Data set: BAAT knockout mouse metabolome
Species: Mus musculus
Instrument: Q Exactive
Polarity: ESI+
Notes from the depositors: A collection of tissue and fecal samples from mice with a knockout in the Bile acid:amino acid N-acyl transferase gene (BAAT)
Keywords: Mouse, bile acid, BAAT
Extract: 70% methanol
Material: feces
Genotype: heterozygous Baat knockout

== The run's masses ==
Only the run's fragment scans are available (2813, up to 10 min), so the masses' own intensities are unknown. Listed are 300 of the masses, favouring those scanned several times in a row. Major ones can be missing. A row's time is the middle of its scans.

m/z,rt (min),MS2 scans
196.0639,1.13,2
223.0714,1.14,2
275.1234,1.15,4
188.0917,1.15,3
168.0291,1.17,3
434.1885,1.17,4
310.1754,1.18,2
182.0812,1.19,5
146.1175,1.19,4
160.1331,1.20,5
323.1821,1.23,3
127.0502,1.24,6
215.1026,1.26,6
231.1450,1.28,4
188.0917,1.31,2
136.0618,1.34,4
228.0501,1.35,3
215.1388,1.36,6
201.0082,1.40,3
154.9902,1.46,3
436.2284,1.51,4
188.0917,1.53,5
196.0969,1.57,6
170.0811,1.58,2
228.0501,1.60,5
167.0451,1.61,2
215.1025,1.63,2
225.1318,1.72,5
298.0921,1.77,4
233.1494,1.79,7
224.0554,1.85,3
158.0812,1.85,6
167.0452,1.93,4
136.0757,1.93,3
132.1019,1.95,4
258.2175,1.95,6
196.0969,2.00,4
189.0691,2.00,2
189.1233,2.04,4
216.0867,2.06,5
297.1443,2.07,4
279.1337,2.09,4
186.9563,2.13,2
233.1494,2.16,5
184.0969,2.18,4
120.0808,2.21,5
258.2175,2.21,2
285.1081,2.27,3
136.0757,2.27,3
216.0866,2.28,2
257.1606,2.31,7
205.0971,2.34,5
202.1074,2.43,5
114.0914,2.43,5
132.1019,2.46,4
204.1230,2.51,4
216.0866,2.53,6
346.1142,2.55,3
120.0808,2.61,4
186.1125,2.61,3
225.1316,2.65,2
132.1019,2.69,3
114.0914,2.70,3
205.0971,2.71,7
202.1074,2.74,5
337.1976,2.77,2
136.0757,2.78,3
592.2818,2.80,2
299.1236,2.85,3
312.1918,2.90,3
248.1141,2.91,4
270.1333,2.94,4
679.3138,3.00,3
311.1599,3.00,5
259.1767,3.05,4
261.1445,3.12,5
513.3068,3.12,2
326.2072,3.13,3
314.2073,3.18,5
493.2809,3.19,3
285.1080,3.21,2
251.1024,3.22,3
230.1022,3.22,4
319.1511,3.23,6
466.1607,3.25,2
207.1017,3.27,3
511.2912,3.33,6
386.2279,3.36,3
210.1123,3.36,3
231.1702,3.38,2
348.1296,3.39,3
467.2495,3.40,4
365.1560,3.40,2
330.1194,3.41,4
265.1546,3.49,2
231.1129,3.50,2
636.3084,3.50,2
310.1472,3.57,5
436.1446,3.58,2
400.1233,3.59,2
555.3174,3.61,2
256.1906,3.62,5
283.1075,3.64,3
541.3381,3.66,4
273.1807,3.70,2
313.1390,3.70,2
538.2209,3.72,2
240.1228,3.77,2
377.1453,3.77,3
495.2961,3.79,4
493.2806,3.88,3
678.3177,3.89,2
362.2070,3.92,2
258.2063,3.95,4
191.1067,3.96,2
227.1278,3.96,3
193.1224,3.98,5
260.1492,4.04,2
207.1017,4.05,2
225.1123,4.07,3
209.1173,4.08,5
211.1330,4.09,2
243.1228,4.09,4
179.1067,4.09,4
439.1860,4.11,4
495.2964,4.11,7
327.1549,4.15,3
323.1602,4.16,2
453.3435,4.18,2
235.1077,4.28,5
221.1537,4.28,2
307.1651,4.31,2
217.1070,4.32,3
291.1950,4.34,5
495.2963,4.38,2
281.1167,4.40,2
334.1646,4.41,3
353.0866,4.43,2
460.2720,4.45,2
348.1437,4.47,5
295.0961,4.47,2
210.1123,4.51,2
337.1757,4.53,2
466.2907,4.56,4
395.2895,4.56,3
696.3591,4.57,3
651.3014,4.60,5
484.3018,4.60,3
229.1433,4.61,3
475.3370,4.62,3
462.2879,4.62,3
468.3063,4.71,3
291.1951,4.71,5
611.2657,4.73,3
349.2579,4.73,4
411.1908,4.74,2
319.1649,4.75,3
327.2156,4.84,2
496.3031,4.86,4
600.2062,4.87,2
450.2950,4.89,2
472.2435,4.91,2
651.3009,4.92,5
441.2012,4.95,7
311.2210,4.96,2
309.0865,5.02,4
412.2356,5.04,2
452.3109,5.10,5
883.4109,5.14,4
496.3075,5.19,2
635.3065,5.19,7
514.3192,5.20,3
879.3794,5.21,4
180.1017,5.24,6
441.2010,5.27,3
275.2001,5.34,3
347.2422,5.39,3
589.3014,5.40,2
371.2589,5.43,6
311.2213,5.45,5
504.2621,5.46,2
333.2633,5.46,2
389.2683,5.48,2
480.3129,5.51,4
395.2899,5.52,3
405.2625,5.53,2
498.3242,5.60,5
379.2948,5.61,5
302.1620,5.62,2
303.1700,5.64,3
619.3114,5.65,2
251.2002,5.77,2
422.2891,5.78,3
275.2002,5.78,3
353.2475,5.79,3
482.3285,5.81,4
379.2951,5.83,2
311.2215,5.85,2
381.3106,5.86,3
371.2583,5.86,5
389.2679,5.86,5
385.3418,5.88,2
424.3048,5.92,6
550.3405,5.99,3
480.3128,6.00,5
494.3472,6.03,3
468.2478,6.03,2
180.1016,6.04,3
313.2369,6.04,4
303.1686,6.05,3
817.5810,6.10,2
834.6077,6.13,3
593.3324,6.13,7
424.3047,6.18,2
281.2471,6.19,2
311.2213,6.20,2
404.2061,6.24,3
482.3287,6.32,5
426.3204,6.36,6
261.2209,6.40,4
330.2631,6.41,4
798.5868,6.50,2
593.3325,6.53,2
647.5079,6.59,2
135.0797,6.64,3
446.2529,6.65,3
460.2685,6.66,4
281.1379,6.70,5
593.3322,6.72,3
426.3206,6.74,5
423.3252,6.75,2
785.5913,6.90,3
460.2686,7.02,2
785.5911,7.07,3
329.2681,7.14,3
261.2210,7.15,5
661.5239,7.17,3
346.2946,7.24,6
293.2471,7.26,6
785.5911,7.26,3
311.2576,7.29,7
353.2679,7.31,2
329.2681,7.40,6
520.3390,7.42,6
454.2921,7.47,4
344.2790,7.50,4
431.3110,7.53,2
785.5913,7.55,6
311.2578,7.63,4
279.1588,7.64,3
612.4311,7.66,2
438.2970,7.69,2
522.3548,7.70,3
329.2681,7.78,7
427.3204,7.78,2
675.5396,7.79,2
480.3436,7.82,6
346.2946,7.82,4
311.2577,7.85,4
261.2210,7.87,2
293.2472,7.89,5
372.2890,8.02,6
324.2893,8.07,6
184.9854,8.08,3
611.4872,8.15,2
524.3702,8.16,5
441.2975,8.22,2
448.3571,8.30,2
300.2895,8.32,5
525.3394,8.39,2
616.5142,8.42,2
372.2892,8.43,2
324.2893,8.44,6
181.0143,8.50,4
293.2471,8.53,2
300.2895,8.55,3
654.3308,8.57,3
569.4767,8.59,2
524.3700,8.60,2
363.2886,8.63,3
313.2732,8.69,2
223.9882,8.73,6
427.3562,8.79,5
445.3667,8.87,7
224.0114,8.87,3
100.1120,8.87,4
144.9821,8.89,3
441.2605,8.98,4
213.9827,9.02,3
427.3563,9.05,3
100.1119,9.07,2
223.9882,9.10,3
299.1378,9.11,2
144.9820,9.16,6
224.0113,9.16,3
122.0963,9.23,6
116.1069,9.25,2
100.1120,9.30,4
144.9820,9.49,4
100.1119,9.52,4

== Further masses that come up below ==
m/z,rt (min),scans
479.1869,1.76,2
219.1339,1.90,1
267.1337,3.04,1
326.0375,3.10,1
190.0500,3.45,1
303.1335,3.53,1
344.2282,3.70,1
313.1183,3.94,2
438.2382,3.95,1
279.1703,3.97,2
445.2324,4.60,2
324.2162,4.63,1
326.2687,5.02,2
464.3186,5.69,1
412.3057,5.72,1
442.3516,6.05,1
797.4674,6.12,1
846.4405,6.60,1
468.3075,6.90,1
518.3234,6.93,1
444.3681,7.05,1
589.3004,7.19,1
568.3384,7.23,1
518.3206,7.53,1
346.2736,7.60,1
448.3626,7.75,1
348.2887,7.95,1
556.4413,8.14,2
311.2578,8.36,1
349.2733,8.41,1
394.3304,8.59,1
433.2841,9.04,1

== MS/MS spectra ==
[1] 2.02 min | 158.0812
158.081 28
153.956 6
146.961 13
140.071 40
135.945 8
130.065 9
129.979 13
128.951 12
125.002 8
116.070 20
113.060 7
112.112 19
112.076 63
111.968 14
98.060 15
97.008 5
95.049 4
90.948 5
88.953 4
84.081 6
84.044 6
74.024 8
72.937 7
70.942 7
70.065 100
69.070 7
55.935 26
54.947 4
Likely N-acetylproline, CC(=O)N1CCCC1C(=O)O (C7H11NO3, [M+H]+). Confidence 0.82. Likely class: Carboxylic acids and derivatives.
Peak assignments:
  m/z 69.070 C5H9+ (loss of C2H3NO3)
  m/z 70.065 C4H8N+ pyrrolinium (proline/pyrrolidine immonium)
  m/z 74.024 C2H4NO2+ (loss of C5H8O)
  m/z 84.044 C4H6NO+ (loss of C3H6O2)
  m/z 84.081 C5H10N+ (loss of C2H2O3)
  m/z 98.060 C5H8NO+ (loss of C2H4O2)
  m/z 112.076 C6H10NO+ (loss of CH2O2)
  m/z 113.060 C6H9O2+ (loss of CH3NO)
  m/z 116.070 C5H10NO2+ (loss of C2H2O)
  m/z 140.071 C7H10NO2+ (loss of H2O)
  m/z 158.081 precursor
Ranked candidates for C7H11NO3 [M+H]+:
  N-acetylproline, CC(=O)N1CCCC1C(=O)O: 82%
  not listed: 18%

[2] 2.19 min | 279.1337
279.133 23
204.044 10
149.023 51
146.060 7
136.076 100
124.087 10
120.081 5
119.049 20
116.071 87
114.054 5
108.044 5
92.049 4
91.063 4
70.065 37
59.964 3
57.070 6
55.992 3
Level 3: C14H18N2O4 | [M+H]+ | tyrosyl-proline or isomer | NC(Cc1ccc(O)cc1)C(=O)N1CCCC1C(=O)O.
Peak assignments:
  m/z 70.065 C4H8N+
  m/z 114.054 C5H8NO2+
  m/z 116.071 C5H10NO2+
  m/z 119.049 C8H7O+
  m/z 136.076 C8H10NO+
  m/z 149.023 C8H5O3+
  m/z 279.133 precursor

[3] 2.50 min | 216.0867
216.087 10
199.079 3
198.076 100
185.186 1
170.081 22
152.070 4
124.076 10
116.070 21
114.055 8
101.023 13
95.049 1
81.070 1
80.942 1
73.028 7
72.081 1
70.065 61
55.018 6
Likely Succinyl-L-proline, O=C(O)CCC(=O)N1CCCC1C(=O)O (C9H13NO5, [M+H]+). Confidence 0.78. Likely class: Carboxylic acids and derivatives.
Peak assignments:
  m/z 55.018 C3H3O+
  m/z 70.065 C4H8N+ pyrrolinium (proline/pyrrolidine immonium)
  m/z 73.028 C3H5O2+
  m/z 101.023 C4H5O3+ (*C(=O)CCC(=O)O)
  m/z 114.055 C5H8NO2+ (*N1CCCC1C(=O)O)
  m/z 116.070 C5H10NO2+ (*N1CCCC1C(=O)O)
  m/z 124.076 C7H10NO+ (loss of C2H4O4)
  m/z 170.081 C8H12NO3+ (loss of CH2O2)
  m/z 198.076 C9H12NO4+ (loss of H2O)
  m/z 216.087 precursor
Ranked candidates for C9H13NO5 [M+H]+:
  Succinyl-L-proline, O=C(O)CCC(=O)N1CCCC1C(=O)O: 78%
  not listed: 22%

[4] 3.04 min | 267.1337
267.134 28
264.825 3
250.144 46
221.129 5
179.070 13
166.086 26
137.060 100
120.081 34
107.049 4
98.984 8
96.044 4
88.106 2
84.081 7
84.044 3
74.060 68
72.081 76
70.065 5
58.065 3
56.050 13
Likely H-Thr-Phe-OH, CC(O)C(N)C(=O)NC(Cc1ccccc1)C(=O)O or a close isomer (C13H18N2O4, [M+H]+). Confidence 0.82. Likely class: Carboxylic acids and derivatives.
Peak assignments:
  m/z 56.050 C3H6N+
  m/z 70.065 C4H8N+
  m/z 72.081 C4H10N+
  m/z 74.060 C3H8NO+
  m/z 84.081 C5H10N+
  m/z 120.081 C8H10N+
  m/z 137.060 C8H9O2+
  m/z 166.086 C9H12NO2+
  m/z 179.070 C10H11O3+ (loss of C3H8N2O)
  m/z 221.129 C12H17N2O2+ (loss of CH2O2)
  m/z 267.134 precursor

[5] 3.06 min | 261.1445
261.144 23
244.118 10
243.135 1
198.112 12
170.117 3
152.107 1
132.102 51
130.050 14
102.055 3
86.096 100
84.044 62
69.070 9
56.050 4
gamma-Glutamylleucine, C11H20N2O5, [M+H]+, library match (level 2). SMILES CC(C)CC(NC(=O)CCC(N)C(=O)O)C(=O)O Isomers are not excluded. Class: Organic acids and derivatives > Carboxylic acids and derivatives.
Peak assignments:
  m/z 56.050 C3H6N+
  m/z 84.044 C4H6NO+
  m/z 86.096 C5H12N+
  m/z 102.055 C4H8NO2+
  m/z 130.050 C5H8NO3+
  m/z 132.102 C6H14NO2+
  m/z 152.107 C9H14NO+
  m/z 170.117 C9H16NO2+ (loss of C2H5NO3)
  m/z 198.112 C10H16NO3+ (loss of CH5NO2)
  m/z 244.118 C11H18NO5+ (loss of NH3)
  m/z 261.144 precursor

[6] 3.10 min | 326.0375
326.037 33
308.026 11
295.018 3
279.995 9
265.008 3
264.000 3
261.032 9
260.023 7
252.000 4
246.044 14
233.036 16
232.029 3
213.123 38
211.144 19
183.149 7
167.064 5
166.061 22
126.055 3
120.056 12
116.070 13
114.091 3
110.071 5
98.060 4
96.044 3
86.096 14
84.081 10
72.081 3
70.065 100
Likely Urothion, CSc1c(C(O)CO)sc2nc3nc(N)[nH]c(=O)c3nc12 (C11H11N5O3S2, [M+H]+). Confidence 0.70.
Peak assignments:
  m/z 70.065 C4H8N+
  m/z 110.071 C5H8N3+
  m/z 120.056 C6H6N3+
  m/z 166.061 C7H8N3O2+
  m/z 233.036 C9H7N5OS+•
  m/z 246.044 C10H8N5OS+ (loss of CH4O2S)
  m/z 252.000 C8H6N5OS2+ (loss of C3H6O2)
  m/z 260.023 C10H6N5O2S+
  m/z 279.995 C9H6N5O2S2+ (loss of C2H6O)
  m/z 308.026 C11H10N5O2S2+ (loss of H2O)
  m/z 326.037 precursor
Ranked candidates for C11H11N5O3S2 [M+H]+:
  Urothion, CSc1c(C(O)CO)sc2nc3nc(N)[nH]c(=O)c3nc12: 70%
  not listed: 30%

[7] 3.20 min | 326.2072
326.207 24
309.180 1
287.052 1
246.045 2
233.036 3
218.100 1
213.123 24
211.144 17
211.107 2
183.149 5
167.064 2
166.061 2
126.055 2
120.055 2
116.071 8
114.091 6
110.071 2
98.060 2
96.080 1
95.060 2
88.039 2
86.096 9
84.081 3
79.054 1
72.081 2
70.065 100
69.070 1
[M+H]+ of C16H27N3O4; a weak lead is Ile-Pro-Pro, CCC(C)C(N)C(=O)N1CCCC1C(=O)N1CCCC1C(=O)O or something close to it. Confidence 0.56.
Peak assignments:
  m/z 70.065 C4H8N+
  m/z 86.096 C5H12N+
  m/z 114.091 C6H12NO+
  m/z 116.071 C5H10NO2+
  m/z 183.149 C10H19N2O+
  m/z 211.144 C11H19N2O2+
  m/z 213.123 C10H17N2O3+
  m/z 326.207 precursor

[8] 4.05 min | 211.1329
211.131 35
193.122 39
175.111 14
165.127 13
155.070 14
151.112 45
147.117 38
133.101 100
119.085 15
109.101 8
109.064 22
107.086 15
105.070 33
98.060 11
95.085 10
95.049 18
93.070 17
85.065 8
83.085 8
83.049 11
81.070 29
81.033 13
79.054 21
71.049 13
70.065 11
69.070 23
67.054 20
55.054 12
[M+H]+, C12H18O3, CCC=CCC1C(=O)CCC1CC(=O)O, Jasmonic acid [level 2]. Compound class: Fatty Acyls.
Peak assignments:
  m/z 55.054 C4H7+ (*C=CCC)
  m/z 67.054 C5H7+
  m/z 69.070 C5H9+ (*CC=CCC)
  m/z 71.049 C4H7O+
  m/z 79.054 C6H7+
  m/z 81.070 C6H9+
  m/z 83.049 C5H7O+
  m/z 83.085 C6H11+
  m/z 85.065 C5H9O+
  m/z 93.070 C7H9+
  m/z 95.049 C6H7O+
  m/z 95.085 C7H11+
  m/z 105.070 C8H9+
  m/z 107.086 C8H11+
  m/z 109.064 C7H9O+
  m/z 109.101 C8H13+
  m/z 119.085 C9H11+ (loss of C3H8O3)
  m/z 133.101 C10H13+ (loss of C2H6O3)
  m/z 147.117 C11H15+ (loss of CH2O2 + H2O)
  m/z 151.112 C10H15O+ (*C1CCC(=O)C1CC=CCC)
  m/z 155.070 C8H11O3+ (*CC1C(=O)CCC1CC(=O)O)
  m/z 165.127 C11H17O+ (loss of CH2O2)
  m/z 175.111 C12H15O+ (loss of 2 H2O)
  m/z 193.122 C12H17O2+ (loss of H2O)
  m/z 211.131 precursor

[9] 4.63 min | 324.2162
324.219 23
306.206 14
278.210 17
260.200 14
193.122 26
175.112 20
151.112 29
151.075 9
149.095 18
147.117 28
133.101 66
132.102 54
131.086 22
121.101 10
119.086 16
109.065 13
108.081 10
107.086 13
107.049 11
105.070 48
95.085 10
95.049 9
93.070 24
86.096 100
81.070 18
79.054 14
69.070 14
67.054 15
[M+H]+ of C18H29NO4: JA-L-Ile, CCC=CCC1C(=O)CCC1CC(=O)NC(C(=O)O)C(C)CC, or an isomer much like it. Confidence 0.91. Likely class: Carboxylic acids and derivatives.
Peak assignments:
  m/z 67.054 C5H7+
  m/z 69.070 C5H9+
  m/z 79.054 C6H7+
  m/z 81.070 C6H9+
  m/z 86.096 C5H12N+
  m/z 93.070 C7H9+
  m/z 95.049 C6H7O+
  m/z 95.085 C7H11+
  m/z 105.070 C8H9+
  m/z 107.049 C7H7O+
  m/z 107.086 C8H11+
  m/z 108.081 C7H10N+
  m/z 109.065 C7H9O+
  m/z 119.086 C9H11+
  m/z 121.101 C9H13+
  m/z 131.086 C10H11+
  m/z 132.102 C6H14NO2+
  m/z 133.101 C10H13+
  m/z 147.117 C11H15+
  m/z 149.095 C10H13O+
  m/z 151.075 C9H11O2+
  m/z 151.112 C10H15O+
  m/z 175.112 C12H15O+
  m/z 193.122 C12H17O2+
  m/z 260.200 C17H26NO+ (loss of CH2O2 + H2O)
  m/z 306.206 C18H28NO3+ (loss of H2O)
  m/z 324.219 precursor

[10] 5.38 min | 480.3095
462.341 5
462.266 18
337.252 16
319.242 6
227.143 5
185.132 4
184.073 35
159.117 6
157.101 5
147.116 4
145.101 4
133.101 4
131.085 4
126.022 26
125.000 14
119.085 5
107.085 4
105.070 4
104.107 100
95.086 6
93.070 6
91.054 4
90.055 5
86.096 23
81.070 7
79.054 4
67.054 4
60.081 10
Level 3: LPC 15:1 | C23H46NO7P | [M+H]+. Double-bond position and branching are not determined.
Peak assignments:
  m/z 60.081 C3H10N+
  m/z 67.054 C5H7+
  m/z 79.054 C6H7+
  m/z 81.070 C6H9+
  m/z 86.096 C5H12N+
  m/z 90.055 C3H8NO2+
  m/z 93.070 C7H9+
  m/z 95.086 C7H11+
  m/z 104.107 C5H14NO+
  m/z 105.070 C8H9+
  m/z 107.085 C8H11+
  m/z 119.085 C9H11+
  m/z 125.000 C2H6O4P+
  m/z 133.101 C10H13+
  m/z 145.101 C11H13+
  m/z 147.116 C11H15+
  m/z 157.101 C12H13+
  m/z 159.117 C12H15+
  m/z 184.073 C5H15NO4P+
  m/z 227.143 C16H19O+

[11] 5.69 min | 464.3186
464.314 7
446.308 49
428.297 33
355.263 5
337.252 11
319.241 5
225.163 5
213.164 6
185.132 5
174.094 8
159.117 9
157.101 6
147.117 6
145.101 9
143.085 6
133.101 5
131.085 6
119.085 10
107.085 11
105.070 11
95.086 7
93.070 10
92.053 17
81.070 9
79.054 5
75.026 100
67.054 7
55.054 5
[M+H-H2O]+ of C27H47NO4S; best candidate, uncertain: CSCCNC(=O)CCC(C)C1CCC2C3C(O)CC4CC(O)CCC4(C)C3CC(O)C12C. Confidence 0.59.
Peak assignments:
  m/z 55.054 C4H7+
  m/z 67.054 C5H7+
  m/z 75.026 C3H7S+
  m/z 79.054 C6H7+
  m/z 81.070 C6H9+
  m/z 92.053 C3H10NS+
  m/z 93.070 C7H9+
  m/z 95.086 C7H11+
  m/z 105.070 C8H9+
  m/z 107.085 C8H11+
  m/z 119.085 C9H11+
  m/z 131.085 C10H11+
  m/z 133.101 C10H13+
  m/z 143.085 C11H11+
  m/z 145.101 C11H13+
  m/z 147.117 C11H15+
  m/z 157.101 C12H13+
  m/z 159.117 C12H15+
  m/z 174.094 C8H16NOS+
  m/z 185.132 C14H17+
  m/z 213.164 C16H21+
  m/z 225.163 C17H21+
  m/z 319.241 C24H31+
  m/z 337.252 C24H33O+
  m/z 355.263 C24H35O2+
  m/z 428.297 C27H42NOS+ (loss of 2 H2O)
  m/z 446.308 C27H44NO2S+ (loss of H2O)
  m/z 464.314 precursor
Ranked candidates for C27H47NO4S [M+H-H2O]+:
  CSCCNC(=O)CCC(C)C1CCC2C3C(O)CC4CC(O)CCC4(C)C3CC(O)C12C: 59%
  CSCCNC(=O)CCC(C)C1CCC2C3C(O)C(O)C4CC(O)CCC4(C)C3CCC12C: 9%
  not listed: 32%

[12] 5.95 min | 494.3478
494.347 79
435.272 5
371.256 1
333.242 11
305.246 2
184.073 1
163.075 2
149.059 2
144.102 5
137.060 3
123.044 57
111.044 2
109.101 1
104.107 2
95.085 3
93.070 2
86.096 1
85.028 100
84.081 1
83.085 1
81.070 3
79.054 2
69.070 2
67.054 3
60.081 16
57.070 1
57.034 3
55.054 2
Fragments are those of a acylcarnitine. Mass fits CAR 21:4;O2, C28H47NO6, as [M+H]+. The places of the oxygens and of any double bond are not determined.
Peak assignments:
  m/z 60.081 C3H10N+
  m/z 85.028 C4H5O2+
  m/z 123.044 C7H7O2+
  m/z 144.102 C7H14NO2+
  m/z 333.242 C21H33O3+
  m/z 494.347 precursor

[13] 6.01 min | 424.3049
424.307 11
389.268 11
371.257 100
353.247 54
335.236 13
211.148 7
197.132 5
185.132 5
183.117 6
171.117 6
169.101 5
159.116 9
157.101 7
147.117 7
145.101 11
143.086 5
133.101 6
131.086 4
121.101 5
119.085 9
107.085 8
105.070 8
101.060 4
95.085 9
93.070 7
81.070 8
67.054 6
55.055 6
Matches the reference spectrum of 3-Dehydrocholic acid. Formula C24H38O5, ion [M+NH4]+, structure CC(CCC(=O)O)C1CCC2C3C(O)CC4CC(=O)CCC4(C)C3CC(O)C12C.
Peak assignments:
  m/z 55.055 C4H7+
  m/z 67.054 C5H7+
  m/z 81.070 C6H9+
  m/z 93.070 C7H9+
  m/z 95.085 C7H11+
  m/z 101.060 C5H9O2+ (*C(C)CCC(=O)O)
  m/z 105.070 C8H9+
  m/z 107.085 C8H11+
  m/z 119.085 C9H11+
  m/z 121.101 C9H13+
  m/z 131.086 C10H11+
  m/z 133.101 C10H13+
  m/z 143.086 C11H11+
  m/z 145.101 C11H13+
  m/z 147.117 C11H15+
  m/z 157.101 C12H13+
  m/z 159.116 C12H15+
  m/z 169.101 C13H13+
  m/z 171.117 C13H15+
  m/z 183.117 C14H15+
  m/z 185.132 C14H17+
  m/z 197.132 C15H17+
  m/z 211.148 C16H19+
  m/z 335.236 C24H31O+
  m/z 353.247 C24H33O2+
  m/z 371.257 C24H35O3+ (loss of 2 H2O + NH3)
  m/z 424.307 precursor

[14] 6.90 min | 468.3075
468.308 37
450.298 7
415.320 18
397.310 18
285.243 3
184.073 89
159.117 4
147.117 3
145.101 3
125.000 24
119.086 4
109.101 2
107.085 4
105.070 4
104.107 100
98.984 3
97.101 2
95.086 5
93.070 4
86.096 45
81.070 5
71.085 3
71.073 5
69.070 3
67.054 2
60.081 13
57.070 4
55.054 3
[M+H]+ of LPC 14:0, C22H46NO7P (rule-based lipid annotation). Branching and the place of the chain on the backbone are not determined.
Peak assignments:
  m/z 57.070 C4H9+
  m/z 60.081 C3H10N+
  m/z 81.070 C6H9+
  m/z 86.096 C5H12N+
  m/z 95.086 C7H11+
  m/z 104.107 C5H14NO+
  m/z 105.070 C8H9+
  m/z 125.000 C2H6O4P+
  m/z 184.073 C5H15NO4P+
  m/z 450.298 C22H45NO6P+ (loss of H2O)
  m/z 468.308 precursor

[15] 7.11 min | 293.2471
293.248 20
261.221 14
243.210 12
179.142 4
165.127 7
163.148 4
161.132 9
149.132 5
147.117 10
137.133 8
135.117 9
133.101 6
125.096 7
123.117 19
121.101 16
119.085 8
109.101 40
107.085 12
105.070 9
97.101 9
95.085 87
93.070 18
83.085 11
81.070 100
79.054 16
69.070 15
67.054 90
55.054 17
Tentatively the lipid FA 18:3 methyl ester (C19H32O2, [M+H]+). Confidence 0.59.
Peak assignments:
  m/z 55.054 C4H7+
  m/z 67.054 C5H7+
  m/z 69.070 C5H9+
  m/z 79.054 C6H7+
  m/z 81.070 C6H9+
  m/z 83.085 C6H11+
  m/z 93.070 C7H9+
  m/z 95.085 C7H11+
  m/z 97.101 C7H13+
  m/z 105.070 C8H9+
  m/z 107.085 C8H11+
  m/z 109.101 C8H13+
  m/z 119.085 C9H11+
  m/z 121.101 C9H13+
  m/z 123.117 C9H15+
  m/z 125.096 C8H13O+
  m/z 133.101 C10H13+
  m/z 135.117 C10H15+
  m/z 137.133 C10H17+
  m/z 147.117 C11H15+
  m/z 149.132 C11H17+
  m/z 161.132 C12H17+
  m/z 163.148 C12H19+
  m/z 165.127 C11H17O+
  m/z 179.142 C12H19O+
  m/z 243.210 C18H27+
  m/z 261.221 C18H29O+ (loss of CH4O)
  m/z 293.248 precursor

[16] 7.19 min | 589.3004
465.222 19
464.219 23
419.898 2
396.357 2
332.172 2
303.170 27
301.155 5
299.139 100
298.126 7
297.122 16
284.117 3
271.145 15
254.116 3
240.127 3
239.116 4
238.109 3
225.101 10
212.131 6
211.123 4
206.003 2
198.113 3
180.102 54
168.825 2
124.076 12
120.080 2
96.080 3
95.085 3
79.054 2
[M+H]+ of C33H40N4O6; a weak lead is C=CC1=C(C)C(Cc2[nH]c(Cc3[nH]c(C=C4NC(=O)C(C)=C4CC)c(C)c3CCC(=O)O)c(CCC(=O)O)c2C)NC1=O or something close to it. Confidence 0.51. Likely class: Tetrapyrroles and derivatives.
Peak assignments:
  m/z 124.076 C7H10NO+
  m/z 180.102 C10H14NO2+
  m/z 211.123 C14H15N2+
  m/z 225.101 C14H13N2O+
  m/z 297.122 C17H17N2O3+
  m/z 299.139 C17H19N2O3+
  m/z 301.155 C17H21N2O3+
  m/z 303.170 C17H23N2O3+
  m/z 464.219 C26H30N3O5+

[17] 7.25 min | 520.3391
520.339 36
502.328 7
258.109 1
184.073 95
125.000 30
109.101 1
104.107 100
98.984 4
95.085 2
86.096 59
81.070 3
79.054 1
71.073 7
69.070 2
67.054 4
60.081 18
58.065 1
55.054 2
LPC 18:2, C26H50NO7P, [M+H]+; lysophosphatidylcholine by its class-specific fragments.
Peak assignments:
  m/z 60.081 C3H10N+
  m/z 67.054 C5H7+
  m/z 86.096 C5H12N+
  m/z 104.107 C5H14NO+
  m/z 125.000 C2H6O4P+
  m/z 184.073 C5H15NO4P+
  m/z 502.328 C26H49NO6P+ (loss of H2O)
  m/z 520.339 precursor

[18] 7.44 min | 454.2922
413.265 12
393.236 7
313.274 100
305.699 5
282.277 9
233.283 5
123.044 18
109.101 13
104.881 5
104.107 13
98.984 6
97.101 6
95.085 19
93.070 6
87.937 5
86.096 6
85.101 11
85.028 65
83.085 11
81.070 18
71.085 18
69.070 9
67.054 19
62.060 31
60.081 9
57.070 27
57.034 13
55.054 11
[M+H]+ of LPE 16:0, C21H44NO7P (rule-based lipid annotation).
Peak assignments:
  m/z 55.054 C4H7+
  m/z 57.034 C3H5O+
  m/z 57.070 C4H9+
  m/z 62.060 C2H8NO+
  m/z 67.054 C5H7+
  m/z 69.070 C5H9+
  m/z 71.085 C5H11+
  m/z 81.070 C6H9+
  m/z 83.085 C6H11+
  m/z 85.028 C4H5O2+
  m/z 85.101 C6H13+
  m/z 93.070 C7H9+
  m/z 95.085 C7H11+
  m/z 97.101 C7H13+
  m/z 98.984 H4O4P+
  m/z 109.101 C8H13+
  m/z 123.044 C7H7O2+
  m/z 313.274 C19H37O3+
  m/z 413.265 C19H42O7P+ (loss of C2H3N)

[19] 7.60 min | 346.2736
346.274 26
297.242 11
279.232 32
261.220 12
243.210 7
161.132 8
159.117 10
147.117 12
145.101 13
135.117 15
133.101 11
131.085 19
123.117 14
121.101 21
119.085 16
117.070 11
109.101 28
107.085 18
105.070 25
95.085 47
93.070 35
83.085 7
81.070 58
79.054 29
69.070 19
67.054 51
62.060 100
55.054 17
N-acylethanolamine; NAE 20:5; C22H35NO2; [M+H]+.
Peak assignments:
  m/z 55.054 C4H7+
  m/z 62.060 C2H8NO+
  m/z 67.054 C5H7+
  m/z 69.070 C5H9+
  m/z 79.054 C6H7+
  m/z 81.070 C6H9+
  m/z 83.085 C6H11+
  m/z 93.070 C7H9+
  m/z 95.085 C7H11+
  m/z 105.070 C8H9+
  m/z 107.085 C8H11+
  m/z 109.101 C8H13+
  m/z 117.070 C9H9+
  m/z 119.085 C9H11+
  m/z 121.101 C9H13+
  m/z 123.117 C9H15+
  m/z 131.085 C10H11+
  m/z 133.101 C10H13+
  m/z 135.117 C10H15+
  m/z 145.101 C11H13+
  m/z 147.117 C11H15+
  m/z 159.117 C12H15+
  m/z 161.132 C12H17+
  m/z 243.210 C18H27+
  m/z 261.220 C18H29O+ (loss of C4H7NO)
  m/z 279.232 C18H31O2+ (loss of C4H5N)
  m/z 346.274 precursor

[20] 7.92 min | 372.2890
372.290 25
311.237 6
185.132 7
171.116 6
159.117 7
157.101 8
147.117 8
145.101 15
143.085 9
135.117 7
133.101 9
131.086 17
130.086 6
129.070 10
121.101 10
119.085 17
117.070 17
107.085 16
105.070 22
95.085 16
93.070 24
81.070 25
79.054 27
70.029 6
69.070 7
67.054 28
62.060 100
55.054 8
N-acylethanolamine; NAE 22:6; C24H37NO2; [M+H]+. The chain is known only by its carbons and double bonds.
Peak assignments:
  m/z 55.054 C4H7+
  m/z 62.060 C2H8NO+
  m/z 67.054 C5H7+
  m/z 69.070 C5H9+
  m/z 70.029 C3H4NO+
  m/z 79.054 C6H7+
  m/z 81.070 C6H9+
  m/z 93.070 C7H9+
  m/z 95.085 C7H11+
  m/z 105.070 C8H9+
  m/z 107.085 C8H11+
  m/z 117.070 C9H9+
  m/z 119.085 C9H11+
  m/z 121.101 C9H13+
  m/z 129.070 C10H9+
  m/z 130.086 C6H12NO2+
  m/z 131.086 C10H11+
  m/z 133.101 C10H13+
  m/z 135.117 C10H15+
  m/z 143.085 C11H11+
  m/z 145.101 C11H13+
  m/z 147.117 C11H15+
  m/z 157.101 C12H13+
  m/z 159.117 C12H15+
  m/z 185.132 C14H17+
  m/z 311.237 C22H31O+ (loss of C2H7NO)
  m/z 372.290 precursor

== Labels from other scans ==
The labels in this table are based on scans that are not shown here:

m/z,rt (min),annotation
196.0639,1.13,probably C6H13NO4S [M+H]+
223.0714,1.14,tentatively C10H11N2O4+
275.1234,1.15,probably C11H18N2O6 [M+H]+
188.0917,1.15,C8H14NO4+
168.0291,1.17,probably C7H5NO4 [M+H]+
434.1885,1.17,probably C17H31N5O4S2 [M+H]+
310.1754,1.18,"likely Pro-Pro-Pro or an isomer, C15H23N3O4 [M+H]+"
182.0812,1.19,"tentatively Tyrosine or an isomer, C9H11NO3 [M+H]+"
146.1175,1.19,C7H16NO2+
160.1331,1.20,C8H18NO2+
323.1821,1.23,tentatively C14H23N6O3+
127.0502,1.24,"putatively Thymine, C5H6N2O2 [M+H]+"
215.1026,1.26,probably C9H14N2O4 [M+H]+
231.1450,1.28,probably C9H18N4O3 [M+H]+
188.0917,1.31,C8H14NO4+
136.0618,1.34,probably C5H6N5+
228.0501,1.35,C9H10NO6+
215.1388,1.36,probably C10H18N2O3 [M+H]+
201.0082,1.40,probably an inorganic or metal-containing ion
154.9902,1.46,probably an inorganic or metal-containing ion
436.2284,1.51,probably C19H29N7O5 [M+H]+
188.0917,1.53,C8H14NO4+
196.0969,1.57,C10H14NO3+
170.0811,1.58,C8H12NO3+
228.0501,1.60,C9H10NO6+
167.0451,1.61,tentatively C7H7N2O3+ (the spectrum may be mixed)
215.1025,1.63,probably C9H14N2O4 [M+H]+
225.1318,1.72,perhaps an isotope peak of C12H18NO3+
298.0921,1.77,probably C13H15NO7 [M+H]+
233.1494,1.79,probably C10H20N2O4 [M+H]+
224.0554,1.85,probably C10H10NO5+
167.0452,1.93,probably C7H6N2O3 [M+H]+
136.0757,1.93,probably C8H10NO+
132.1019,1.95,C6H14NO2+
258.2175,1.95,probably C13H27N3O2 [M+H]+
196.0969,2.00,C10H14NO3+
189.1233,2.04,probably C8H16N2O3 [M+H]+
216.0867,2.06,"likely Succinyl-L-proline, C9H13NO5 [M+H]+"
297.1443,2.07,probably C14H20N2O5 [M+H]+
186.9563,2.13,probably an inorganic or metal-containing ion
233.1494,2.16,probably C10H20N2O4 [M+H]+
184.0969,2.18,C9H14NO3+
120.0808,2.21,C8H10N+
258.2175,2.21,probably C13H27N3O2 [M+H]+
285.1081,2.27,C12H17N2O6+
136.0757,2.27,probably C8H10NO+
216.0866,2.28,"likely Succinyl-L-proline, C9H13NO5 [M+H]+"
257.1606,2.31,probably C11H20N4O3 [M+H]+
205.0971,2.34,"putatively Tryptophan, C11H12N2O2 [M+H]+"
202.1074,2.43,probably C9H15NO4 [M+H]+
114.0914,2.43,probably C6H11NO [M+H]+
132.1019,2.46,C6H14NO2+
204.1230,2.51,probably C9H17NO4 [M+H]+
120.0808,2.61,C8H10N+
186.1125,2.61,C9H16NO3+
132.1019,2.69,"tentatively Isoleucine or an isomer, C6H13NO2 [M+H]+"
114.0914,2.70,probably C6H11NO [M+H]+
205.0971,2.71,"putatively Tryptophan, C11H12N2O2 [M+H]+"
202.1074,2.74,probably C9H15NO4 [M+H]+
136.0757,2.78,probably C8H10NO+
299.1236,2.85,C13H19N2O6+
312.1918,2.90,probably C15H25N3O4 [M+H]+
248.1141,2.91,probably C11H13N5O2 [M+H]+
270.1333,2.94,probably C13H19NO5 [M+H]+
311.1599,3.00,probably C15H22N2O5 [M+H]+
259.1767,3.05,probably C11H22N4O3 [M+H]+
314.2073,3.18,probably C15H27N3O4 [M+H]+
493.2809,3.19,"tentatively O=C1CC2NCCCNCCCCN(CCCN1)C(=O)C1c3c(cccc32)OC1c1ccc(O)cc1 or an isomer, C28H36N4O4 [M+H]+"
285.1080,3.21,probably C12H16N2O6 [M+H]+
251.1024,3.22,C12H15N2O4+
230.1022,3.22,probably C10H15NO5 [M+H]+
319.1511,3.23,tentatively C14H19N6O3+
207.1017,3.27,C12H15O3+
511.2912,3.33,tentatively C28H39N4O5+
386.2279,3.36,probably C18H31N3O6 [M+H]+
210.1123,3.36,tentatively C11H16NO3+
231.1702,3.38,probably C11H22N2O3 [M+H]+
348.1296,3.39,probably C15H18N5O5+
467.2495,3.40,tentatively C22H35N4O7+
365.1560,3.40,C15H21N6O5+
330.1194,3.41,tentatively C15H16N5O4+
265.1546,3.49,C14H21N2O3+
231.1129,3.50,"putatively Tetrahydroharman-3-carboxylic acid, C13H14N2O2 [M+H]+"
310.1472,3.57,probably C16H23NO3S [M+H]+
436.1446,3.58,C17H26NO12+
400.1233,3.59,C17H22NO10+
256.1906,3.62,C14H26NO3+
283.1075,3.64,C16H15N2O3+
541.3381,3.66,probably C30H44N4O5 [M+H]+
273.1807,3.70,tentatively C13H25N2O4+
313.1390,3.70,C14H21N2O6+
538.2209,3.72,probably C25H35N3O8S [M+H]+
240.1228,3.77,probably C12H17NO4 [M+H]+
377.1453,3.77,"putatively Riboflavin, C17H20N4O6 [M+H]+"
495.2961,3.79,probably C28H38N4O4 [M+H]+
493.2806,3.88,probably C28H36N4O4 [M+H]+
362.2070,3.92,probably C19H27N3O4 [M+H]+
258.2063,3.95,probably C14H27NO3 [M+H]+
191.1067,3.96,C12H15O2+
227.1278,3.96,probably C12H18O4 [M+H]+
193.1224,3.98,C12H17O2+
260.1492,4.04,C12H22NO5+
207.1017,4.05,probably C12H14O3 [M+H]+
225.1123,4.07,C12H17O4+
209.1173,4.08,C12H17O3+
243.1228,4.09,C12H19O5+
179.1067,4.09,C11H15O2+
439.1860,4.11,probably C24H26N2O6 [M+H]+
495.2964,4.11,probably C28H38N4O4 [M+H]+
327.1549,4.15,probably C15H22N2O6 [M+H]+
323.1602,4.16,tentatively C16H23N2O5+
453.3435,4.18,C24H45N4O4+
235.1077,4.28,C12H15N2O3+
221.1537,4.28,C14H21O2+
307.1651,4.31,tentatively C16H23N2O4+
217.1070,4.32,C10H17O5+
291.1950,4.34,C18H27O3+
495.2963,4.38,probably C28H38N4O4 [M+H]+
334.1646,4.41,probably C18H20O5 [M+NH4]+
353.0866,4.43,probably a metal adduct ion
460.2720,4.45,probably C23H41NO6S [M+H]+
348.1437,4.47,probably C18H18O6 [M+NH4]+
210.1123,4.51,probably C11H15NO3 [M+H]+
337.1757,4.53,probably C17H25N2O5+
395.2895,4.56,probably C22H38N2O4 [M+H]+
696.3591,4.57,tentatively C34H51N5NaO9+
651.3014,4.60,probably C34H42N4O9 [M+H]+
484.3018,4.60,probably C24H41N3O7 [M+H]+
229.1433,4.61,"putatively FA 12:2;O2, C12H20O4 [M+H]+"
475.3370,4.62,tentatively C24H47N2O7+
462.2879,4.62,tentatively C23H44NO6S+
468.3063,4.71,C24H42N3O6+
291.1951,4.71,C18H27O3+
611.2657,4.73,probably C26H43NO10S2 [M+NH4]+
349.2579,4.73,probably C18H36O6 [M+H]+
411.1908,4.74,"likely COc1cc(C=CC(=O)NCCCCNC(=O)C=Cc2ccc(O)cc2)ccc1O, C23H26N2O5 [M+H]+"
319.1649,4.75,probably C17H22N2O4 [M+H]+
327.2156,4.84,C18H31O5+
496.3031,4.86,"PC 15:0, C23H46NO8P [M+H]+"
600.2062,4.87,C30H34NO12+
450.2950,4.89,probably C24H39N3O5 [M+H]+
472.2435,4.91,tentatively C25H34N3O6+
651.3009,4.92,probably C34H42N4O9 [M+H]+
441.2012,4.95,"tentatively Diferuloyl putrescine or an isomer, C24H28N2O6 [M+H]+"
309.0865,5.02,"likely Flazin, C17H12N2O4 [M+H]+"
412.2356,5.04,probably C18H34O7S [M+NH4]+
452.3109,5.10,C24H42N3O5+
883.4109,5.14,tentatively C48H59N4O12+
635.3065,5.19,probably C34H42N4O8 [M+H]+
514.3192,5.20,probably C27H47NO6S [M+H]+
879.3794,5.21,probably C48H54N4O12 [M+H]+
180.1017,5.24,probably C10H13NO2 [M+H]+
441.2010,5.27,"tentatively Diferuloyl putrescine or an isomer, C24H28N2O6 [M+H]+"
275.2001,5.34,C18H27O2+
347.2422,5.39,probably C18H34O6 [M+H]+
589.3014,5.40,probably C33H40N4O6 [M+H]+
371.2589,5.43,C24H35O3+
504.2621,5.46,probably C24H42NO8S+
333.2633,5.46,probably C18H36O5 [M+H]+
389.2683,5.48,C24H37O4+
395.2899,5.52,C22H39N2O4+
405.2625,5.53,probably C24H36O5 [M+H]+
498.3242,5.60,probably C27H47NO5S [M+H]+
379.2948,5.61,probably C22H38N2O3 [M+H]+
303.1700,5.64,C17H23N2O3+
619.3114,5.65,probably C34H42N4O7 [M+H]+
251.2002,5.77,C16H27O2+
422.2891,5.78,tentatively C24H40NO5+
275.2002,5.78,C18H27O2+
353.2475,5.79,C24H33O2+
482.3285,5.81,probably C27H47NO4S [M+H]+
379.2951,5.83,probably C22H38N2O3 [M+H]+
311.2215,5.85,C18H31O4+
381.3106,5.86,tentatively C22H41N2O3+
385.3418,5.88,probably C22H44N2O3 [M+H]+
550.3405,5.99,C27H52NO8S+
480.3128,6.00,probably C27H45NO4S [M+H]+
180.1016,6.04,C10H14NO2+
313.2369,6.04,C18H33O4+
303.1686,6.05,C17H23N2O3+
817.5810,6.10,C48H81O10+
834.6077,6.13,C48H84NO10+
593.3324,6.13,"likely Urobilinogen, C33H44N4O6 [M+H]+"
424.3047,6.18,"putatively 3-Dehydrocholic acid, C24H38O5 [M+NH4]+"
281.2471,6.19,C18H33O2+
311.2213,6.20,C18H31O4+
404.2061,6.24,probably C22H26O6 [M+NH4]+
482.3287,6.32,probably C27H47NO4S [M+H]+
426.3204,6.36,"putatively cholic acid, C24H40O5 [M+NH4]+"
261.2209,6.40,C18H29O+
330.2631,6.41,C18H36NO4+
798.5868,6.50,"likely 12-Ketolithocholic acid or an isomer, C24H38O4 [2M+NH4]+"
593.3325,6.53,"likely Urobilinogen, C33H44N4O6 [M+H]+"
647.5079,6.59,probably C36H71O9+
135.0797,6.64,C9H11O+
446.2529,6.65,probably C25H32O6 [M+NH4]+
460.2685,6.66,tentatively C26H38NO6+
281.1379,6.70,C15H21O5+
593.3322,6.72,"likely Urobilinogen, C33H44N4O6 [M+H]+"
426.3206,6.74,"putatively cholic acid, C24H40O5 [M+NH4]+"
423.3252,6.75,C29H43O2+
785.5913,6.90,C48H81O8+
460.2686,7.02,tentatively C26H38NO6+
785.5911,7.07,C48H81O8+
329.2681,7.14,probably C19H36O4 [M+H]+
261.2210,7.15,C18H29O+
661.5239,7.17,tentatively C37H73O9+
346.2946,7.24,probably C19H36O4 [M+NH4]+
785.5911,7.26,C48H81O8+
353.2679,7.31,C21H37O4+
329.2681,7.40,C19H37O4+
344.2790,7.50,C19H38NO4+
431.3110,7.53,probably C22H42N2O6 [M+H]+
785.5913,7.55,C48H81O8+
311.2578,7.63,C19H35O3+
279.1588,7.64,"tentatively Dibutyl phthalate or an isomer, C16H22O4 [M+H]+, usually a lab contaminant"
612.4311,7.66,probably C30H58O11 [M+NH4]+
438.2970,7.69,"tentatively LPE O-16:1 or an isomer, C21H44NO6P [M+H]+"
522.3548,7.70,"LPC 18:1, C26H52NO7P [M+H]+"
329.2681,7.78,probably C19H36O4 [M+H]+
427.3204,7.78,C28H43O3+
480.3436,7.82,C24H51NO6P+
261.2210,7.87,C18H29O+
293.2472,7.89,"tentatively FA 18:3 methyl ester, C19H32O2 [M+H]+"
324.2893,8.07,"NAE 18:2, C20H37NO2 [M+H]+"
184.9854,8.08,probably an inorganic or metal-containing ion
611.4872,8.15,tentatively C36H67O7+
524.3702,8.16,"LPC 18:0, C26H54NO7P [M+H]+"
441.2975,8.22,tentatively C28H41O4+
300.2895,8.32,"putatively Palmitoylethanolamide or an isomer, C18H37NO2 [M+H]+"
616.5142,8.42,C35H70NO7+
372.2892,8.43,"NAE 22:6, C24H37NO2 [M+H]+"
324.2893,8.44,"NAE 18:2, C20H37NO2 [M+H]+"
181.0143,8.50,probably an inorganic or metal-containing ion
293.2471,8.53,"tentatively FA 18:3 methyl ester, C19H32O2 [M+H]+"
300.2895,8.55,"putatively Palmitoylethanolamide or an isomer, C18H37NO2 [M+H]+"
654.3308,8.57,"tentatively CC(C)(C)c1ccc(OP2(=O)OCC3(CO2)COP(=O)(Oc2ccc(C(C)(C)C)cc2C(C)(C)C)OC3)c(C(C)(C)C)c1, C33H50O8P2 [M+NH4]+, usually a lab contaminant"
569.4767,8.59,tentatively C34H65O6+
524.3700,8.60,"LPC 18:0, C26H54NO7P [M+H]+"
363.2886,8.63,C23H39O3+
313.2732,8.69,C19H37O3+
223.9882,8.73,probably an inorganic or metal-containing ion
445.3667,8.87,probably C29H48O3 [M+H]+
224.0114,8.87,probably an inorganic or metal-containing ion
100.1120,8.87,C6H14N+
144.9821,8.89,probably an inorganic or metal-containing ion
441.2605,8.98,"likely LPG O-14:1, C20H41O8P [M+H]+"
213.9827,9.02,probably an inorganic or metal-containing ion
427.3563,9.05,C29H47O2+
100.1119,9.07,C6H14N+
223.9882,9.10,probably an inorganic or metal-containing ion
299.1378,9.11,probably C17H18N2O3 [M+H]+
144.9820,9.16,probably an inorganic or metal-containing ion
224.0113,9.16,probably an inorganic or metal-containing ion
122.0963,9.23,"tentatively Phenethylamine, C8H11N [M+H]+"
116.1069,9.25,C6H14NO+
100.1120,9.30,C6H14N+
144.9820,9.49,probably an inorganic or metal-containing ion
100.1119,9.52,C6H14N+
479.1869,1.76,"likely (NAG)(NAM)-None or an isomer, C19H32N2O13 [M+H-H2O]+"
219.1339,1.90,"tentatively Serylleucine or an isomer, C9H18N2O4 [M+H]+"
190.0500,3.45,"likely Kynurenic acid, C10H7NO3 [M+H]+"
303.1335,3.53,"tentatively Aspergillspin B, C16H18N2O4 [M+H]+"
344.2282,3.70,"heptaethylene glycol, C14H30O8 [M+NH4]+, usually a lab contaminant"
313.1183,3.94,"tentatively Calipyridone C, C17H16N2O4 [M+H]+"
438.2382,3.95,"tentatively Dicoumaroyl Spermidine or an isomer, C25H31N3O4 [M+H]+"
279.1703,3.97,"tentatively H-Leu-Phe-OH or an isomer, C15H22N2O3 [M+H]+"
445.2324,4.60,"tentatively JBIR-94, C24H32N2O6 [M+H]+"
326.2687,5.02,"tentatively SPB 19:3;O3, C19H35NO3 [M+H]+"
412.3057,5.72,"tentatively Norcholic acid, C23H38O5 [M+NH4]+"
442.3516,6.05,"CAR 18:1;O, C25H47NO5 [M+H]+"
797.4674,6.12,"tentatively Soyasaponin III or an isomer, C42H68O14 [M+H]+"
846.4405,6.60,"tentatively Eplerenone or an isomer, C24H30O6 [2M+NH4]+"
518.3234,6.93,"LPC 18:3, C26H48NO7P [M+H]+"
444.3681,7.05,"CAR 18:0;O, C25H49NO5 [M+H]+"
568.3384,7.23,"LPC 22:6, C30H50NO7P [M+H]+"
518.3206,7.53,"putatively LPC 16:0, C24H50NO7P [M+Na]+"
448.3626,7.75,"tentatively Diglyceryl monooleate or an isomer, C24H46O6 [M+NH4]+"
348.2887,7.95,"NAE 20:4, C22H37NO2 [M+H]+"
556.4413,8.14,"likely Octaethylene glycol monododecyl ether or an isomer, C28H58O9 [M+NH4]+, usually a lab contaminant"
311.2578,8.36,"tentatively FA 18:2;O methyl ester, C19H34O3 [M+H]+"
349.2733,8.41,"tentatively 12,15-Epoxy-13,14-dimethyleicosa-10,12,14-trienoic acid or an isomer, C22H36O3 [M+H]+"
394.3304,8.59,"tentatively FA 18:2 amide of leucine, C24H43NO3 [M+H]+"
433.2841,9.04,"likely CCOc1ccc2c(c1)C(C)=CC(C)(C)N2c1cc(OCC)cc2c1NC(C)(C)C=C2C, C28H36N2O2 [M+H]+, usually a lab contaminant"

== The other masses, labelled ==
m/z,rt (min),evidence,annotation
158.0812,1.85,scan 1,"likely N-acetylproline, C7H11NO3 [M+H]+"
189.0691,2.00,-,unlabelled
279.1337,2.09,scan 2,"tentatively tyrosyl-proline or an isomer, C14H18N2O4 [M+H]+"
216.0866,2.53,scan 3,"likely Succinyl-L-proline, C9H13NO5 [M+H]+"
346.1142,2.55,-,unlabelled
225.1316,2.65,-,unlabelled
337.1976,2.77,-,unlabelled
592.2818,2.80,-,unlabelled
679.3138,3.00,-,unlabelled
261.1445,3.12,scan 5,"putatively gamma-Glutamylleucine or an isomer, C11H20N2O5 [M+H]+"
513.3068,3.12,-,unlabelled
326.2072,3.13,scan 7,"tentatively Ile-Pro-Pro or an isomer, C16H27N3O4 [M+H]+"
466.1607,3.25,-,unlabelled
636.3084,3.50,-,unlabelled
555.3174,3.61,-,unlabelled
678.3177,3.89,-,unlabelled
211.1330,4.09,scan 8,"putatively Jasmonic acid, C12H18O3 [M+H]+"
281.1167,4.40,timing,probably [M+H-2H2O]+ of the molecule that gives 334.1646 (C18H20O5)
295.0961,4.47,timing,probably [M+H-2H2O]+ of the molecule that gives 348.1437 (C18H18O6)
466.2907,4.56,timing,probably [M+H-H2O]+ of the molecule that gives 484.3018 (C24H41N3O7)
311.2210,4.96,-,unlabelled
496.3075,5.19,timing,probably [M+H-H2O]+ of the molecule that gives 514.3192 (C27H47NO6S)
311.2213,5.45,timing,probably [M+H-2H2O]+ of the molecule that gives 347.2422 (C18H34O6)
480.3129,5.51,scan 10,"LPC 15:1, C23H46NO7P [M+H]+"
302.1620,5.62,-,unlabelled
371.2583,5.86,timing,probably [M+H-2H2O]+ of the molecule that gives 424.3048 (putatively 3-Dehydrocholic acid)
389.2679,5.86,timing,probably [M+H-H2O]+ of the molecule that gives 424.3048 (putatively 3-Dehydrocholic acid)
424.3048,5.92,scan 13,"putatively 3-Dehydrocholic acid, C24H38O5 [M+NH4]+"
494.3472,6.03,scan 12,"CAR 21:4;O2, C28H47NO6 [M+H]+"
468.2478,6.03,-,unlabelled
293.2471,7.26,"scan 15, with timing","tentatively FA 18:3 methyl ester, C19H32O2 [M+H]+, though it may just be [M+H-2H2O]+ of the molecule that gives 346.2946 (C19H36O4)"
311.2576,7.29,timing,probably [M+H-H2O]+ of the molecule that gives 346.2946 (C19H36O4)
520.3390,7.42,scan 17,"LPC 18:2, C26H50NO7P [M+H]+"
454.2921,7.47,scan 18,"LPE 16:0, C21H44NO7P [M+H]+"
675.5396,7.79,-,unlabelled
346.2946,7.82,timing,probably [M+NH4]+ of the molecule that gives 329.2681 (C19H36O4)
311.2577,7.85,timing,probably [M+H-H2O]+ of the molecule that gives 329.2681 (C19H36O4)
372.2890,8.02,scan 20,"NAE 22:6, C24H37NO2 [M+H]+"
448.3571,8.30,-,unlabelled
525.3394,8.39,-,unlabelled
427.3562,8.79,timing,probably [M+H-H2O]+ of the molecule that gives 445.3667 (C29H48O3)
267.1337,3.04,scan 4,"likely H-Thr-Phe-OH or an isomer, C13H18N2O4 [M+H]+"
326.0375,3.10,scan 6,"likely Urothion, C11H11N5O3S2 [M+H]+"
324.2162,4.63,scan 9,"JA-L-Ile or an isomer, C18H29NO4 [M+H]+"
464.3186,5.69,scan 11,"tentatively CSCCNC(=O)CCC(C)C1CCC2C3C(O)CC4CC(O)CCC4(C)C3CC(O)C12C, C27H47NO4S [M+H-H2O]+"
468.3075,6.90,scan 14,"LPC 14:0, C22H46NO7P [M+H]+"
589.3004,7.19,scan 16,"tentatively C=CC1=C(C)C(Cc2[nH]c(Cc3[nH]c(C=C4NC(=O)C(C)=C4CC)c(C)c3CCC(=O)O)c(CCC(=O)O)c2C)NC1=O or an isomer, C33H40N4O6 [M+H]+"
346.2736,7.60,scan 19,"NAE 20:5, C22H35NO2 [M+H]+"

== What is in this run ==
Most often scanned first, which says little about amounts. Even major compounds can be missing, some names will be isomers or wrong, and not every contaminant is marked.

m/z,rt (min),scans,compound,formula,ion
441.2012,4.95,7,tentatively Diferuloyl putrescine or an isomer,C24H28N2O6,[M+H]+
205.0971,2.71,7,putatively Tryptophan,C11H12N2O2,[M+H]+
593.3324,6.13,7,likely Urobilinogen,C33H44N4O6,[M+H]+
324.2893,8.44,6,NAE 18:2,C20H37NO2,[M+H]+
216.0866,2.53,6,likely Succinyl-L-proline,C9H13NO5,[M+H]+
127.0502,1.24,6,putatively Thymine,C5H6N2O2,[M+H]+
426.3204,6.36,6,putatively cholic acid,C24H40O5,[M+NH4]+
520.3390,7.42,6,LPC 18:2,C26H50NO7P,[M+H]+
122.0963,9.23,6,tentatively Phenethylamine,C8H11N,[M+H]+
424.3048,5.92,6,putatively 3-Dehydrocholic acid,C24H38O5,[M+NH4]+
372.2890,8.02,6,NAE 22:6,C24H37NO2,[M+H]+
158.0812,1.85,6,likely N-acetylproline,C7H11NO3,[M+H]+
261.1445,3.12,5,putatively gamma-Glutamylleucine or an isomer,C11H20N2O5,[M+H]+
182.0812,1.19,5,tentatively Tyrosine or an isomer,C9H11NO3,[M+H]+
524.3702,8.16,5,LPC 18:0,C26H54NO7P,[M+H]+
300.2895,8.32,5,putatively Palmitoylethanolamide or an isomer,C18H37NO2,[M+H]+
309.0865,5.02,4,likely Flazin,C17H12N2O4,[M+H]+
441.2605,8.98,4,likely LPG O-14:1,C20H41O8P,[M+H]+
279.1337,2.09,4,tentatively tyrosyl-proline or an isomer,C14H18N2O4,[M+H]+
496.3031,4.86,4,PC 15:0,C23H46NO8P,[M+H]+
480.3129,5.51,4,LPC 15:1,C23H46NO7P,[M+H]+
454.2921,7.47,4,LPE 16:0,C21H44NO7P,[M+H]+
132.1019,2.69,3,tentatively Isoleucine or an isomer,C6H13NO2,[M+H]+
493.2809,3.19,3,tentatively O=C1CC2NCCCNCCCCN(CCCN1)C(=O)C1c3c(cccc32)OC1c1ccc(O)cc1 or an isomer,C28H36N4O4,[M+H]+
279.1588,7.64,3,"tentatively Dibutyl phthalate or an isomer, usually a lab contaminant",C16H22O4,[M+H]+
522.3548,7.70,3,LPC 18:1,C26H52NO7P,[M+H]+
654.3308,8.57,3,"tentatively CC(C)(C)c1ccc(OP2(=O)OCC3(CO2)COP(=O)(Oc2ccc(C(C)(C)C)cc2C(C)(C)C)OC3)c(C(C)(C)C)c1, usually a lab contaminant",C33H50O8P2,[M+NH4]+
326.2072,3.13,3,tentatively Ile-Pro-Pro or an isomer,C16H27N3O4,[M+H]+
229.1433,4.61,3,putatively FA 12:2;O2,C12H20O4,[M+H]+
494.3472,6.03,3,CAR 21:4;O2,C28H47NO6,[M+H]+
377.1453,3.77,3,putatively Riboflavin,C17H20N4O6,[M+H]+
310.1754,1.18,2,likely Pro-Pro-Pro or an isomer,C15H23N3O4,[M+H]+
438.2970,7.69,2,tentatively LPE O-16:1 or an isomer,C21H44NO6P,[M+H]+
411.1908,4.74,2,likely COc1cc(C=CC(=O)NCCCCNC(=O)C=Cc2ccc(O)cc2)ccc1O,C23H26N2O5,[M+H]+
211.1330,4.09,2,putatively Jasmonic acid,C12H18O3,[M+H]+
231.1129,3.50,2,putatively Tetrahydroharman-3-carboxylic acid,C13H14N2O2,[M+H]+
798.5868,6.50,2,likely 12-Ketolithocholic acid or an isomer,C24H38O4,[2M+NH4]+
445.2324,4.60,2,tentatively JBIR-94,C24H32N2O6,[M+H]+
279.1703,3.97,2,tentatively H-Leu-Phe-OH or an isomer,C15H22N2O3,[M+H]+
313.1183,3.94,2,tentatively Calipyridone C,C17H16N2O4,[M+H]+
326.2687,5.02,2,tentatively SPB 19:3;O3,C19H35NO3,[M+H]+
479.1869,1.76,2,likely (NAG)(NAM)-None or an isomer,C19H32N2O13,[M+H-H2O]+
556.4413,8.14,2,"likely Octaethylene glycol monododecyl ether or an isomer, usually a lab contaminant",C28H58O9,[M+NH4]+
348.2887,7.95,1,NAE 20:4,C22H37NO2,[M+H]+
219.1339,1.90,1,tentatively Serylleucine or an isomer,C9H18N2O4,[M+H]+
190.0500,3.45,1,likely Kynurenic acid,C10H7NO3,[M+H]+
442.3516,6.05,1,CAR 18:1;O,C25H47NO5,[M+H]+
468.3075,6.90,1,LPC 14:0,C22H46NO7P,[M+H]+
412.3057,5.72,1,tentatively Norcholic acid,C23H38O5,[M+NH4]+
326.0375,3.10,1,likely Urothion,C11H11N5O3S2,[M+H]+
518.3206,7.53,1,putatively LPC 16:0,C24H50NO7P,[M+Na]+
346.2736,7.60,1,NAE 20:5,C22H35NO2,[M+H]+
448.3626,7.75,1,tentatively Diglyceryl monooleate or an isomer,C24H46O6,[M+NH4]+
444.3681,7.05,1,CAR 18:0;O,C25H49NO5,[M+H]+
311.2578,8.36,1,tentatively FA 18:2;O methyl ester,C19H34O3,[M+H]+
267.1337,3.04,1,likely H-Thr-Phe-OH or an isomer,C13H18N2O4,[M+H]+
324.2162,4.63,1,JA-L-Ile or an isomer,C18H29NO4,[M+H]+
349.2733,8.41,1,"tentatively 12,15-Epoxy-13,14-dimethyleicosa-10,12,14-trienoic acid or an isomer",C22H36O3,[M+H]+
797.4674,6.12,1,tentatively Soyasaponin III or an isomer,C42H68O14,[M+H]+
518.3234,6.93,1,LPC 18:3,C26H48NO7P,[M+H]+
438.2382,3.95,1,tentatively Dicoumaroyl Spermidine or an isomer,C25H31N3O4,[M+H]+
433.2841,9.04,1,"likely CCOc1ccc2c(c1)C(C)=CC(C)(C)N2c1cc(OCC)cc2c1NC(C)(C)C=C2C, usually a lab contaminant",C28H36N2O2,[M+H]+
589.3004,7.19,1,tentatively C=CC1=C(C)C(Cc2[nH]c(Cc3[nH]c(C=C4NC(=O)C(C)=C4CC)c(C)c3CCC(=O)O)c(CCC(=O)O)c2C)NC1=O or an isomer,C33H40N4O6,[M+H]+
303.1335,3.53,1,tentatively Aspergillspin B,C16H18N2O4,[M+H]+
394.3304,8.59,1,tentatively FA 18:2 amide of leucine,C24H43NO3,[M+H]+
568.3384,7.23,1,LPC 22:6,C30H50NO7P,[M+H]+
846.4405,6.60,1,tentatively Eplerenone or an isomer,C24H30O6,[2M+NH4]+
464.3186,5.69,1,tentatively CSCCNC(=O)CCC(C)C1CCC2C3C(O)CC4CC(O)CCC4(C)C3CC(O)C12C,C27H47NO4S,[M+H-H2O]+
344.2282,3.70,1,"heptaethylene glycol, usually a lab contaminant",C14H30O8,[M+NH4]+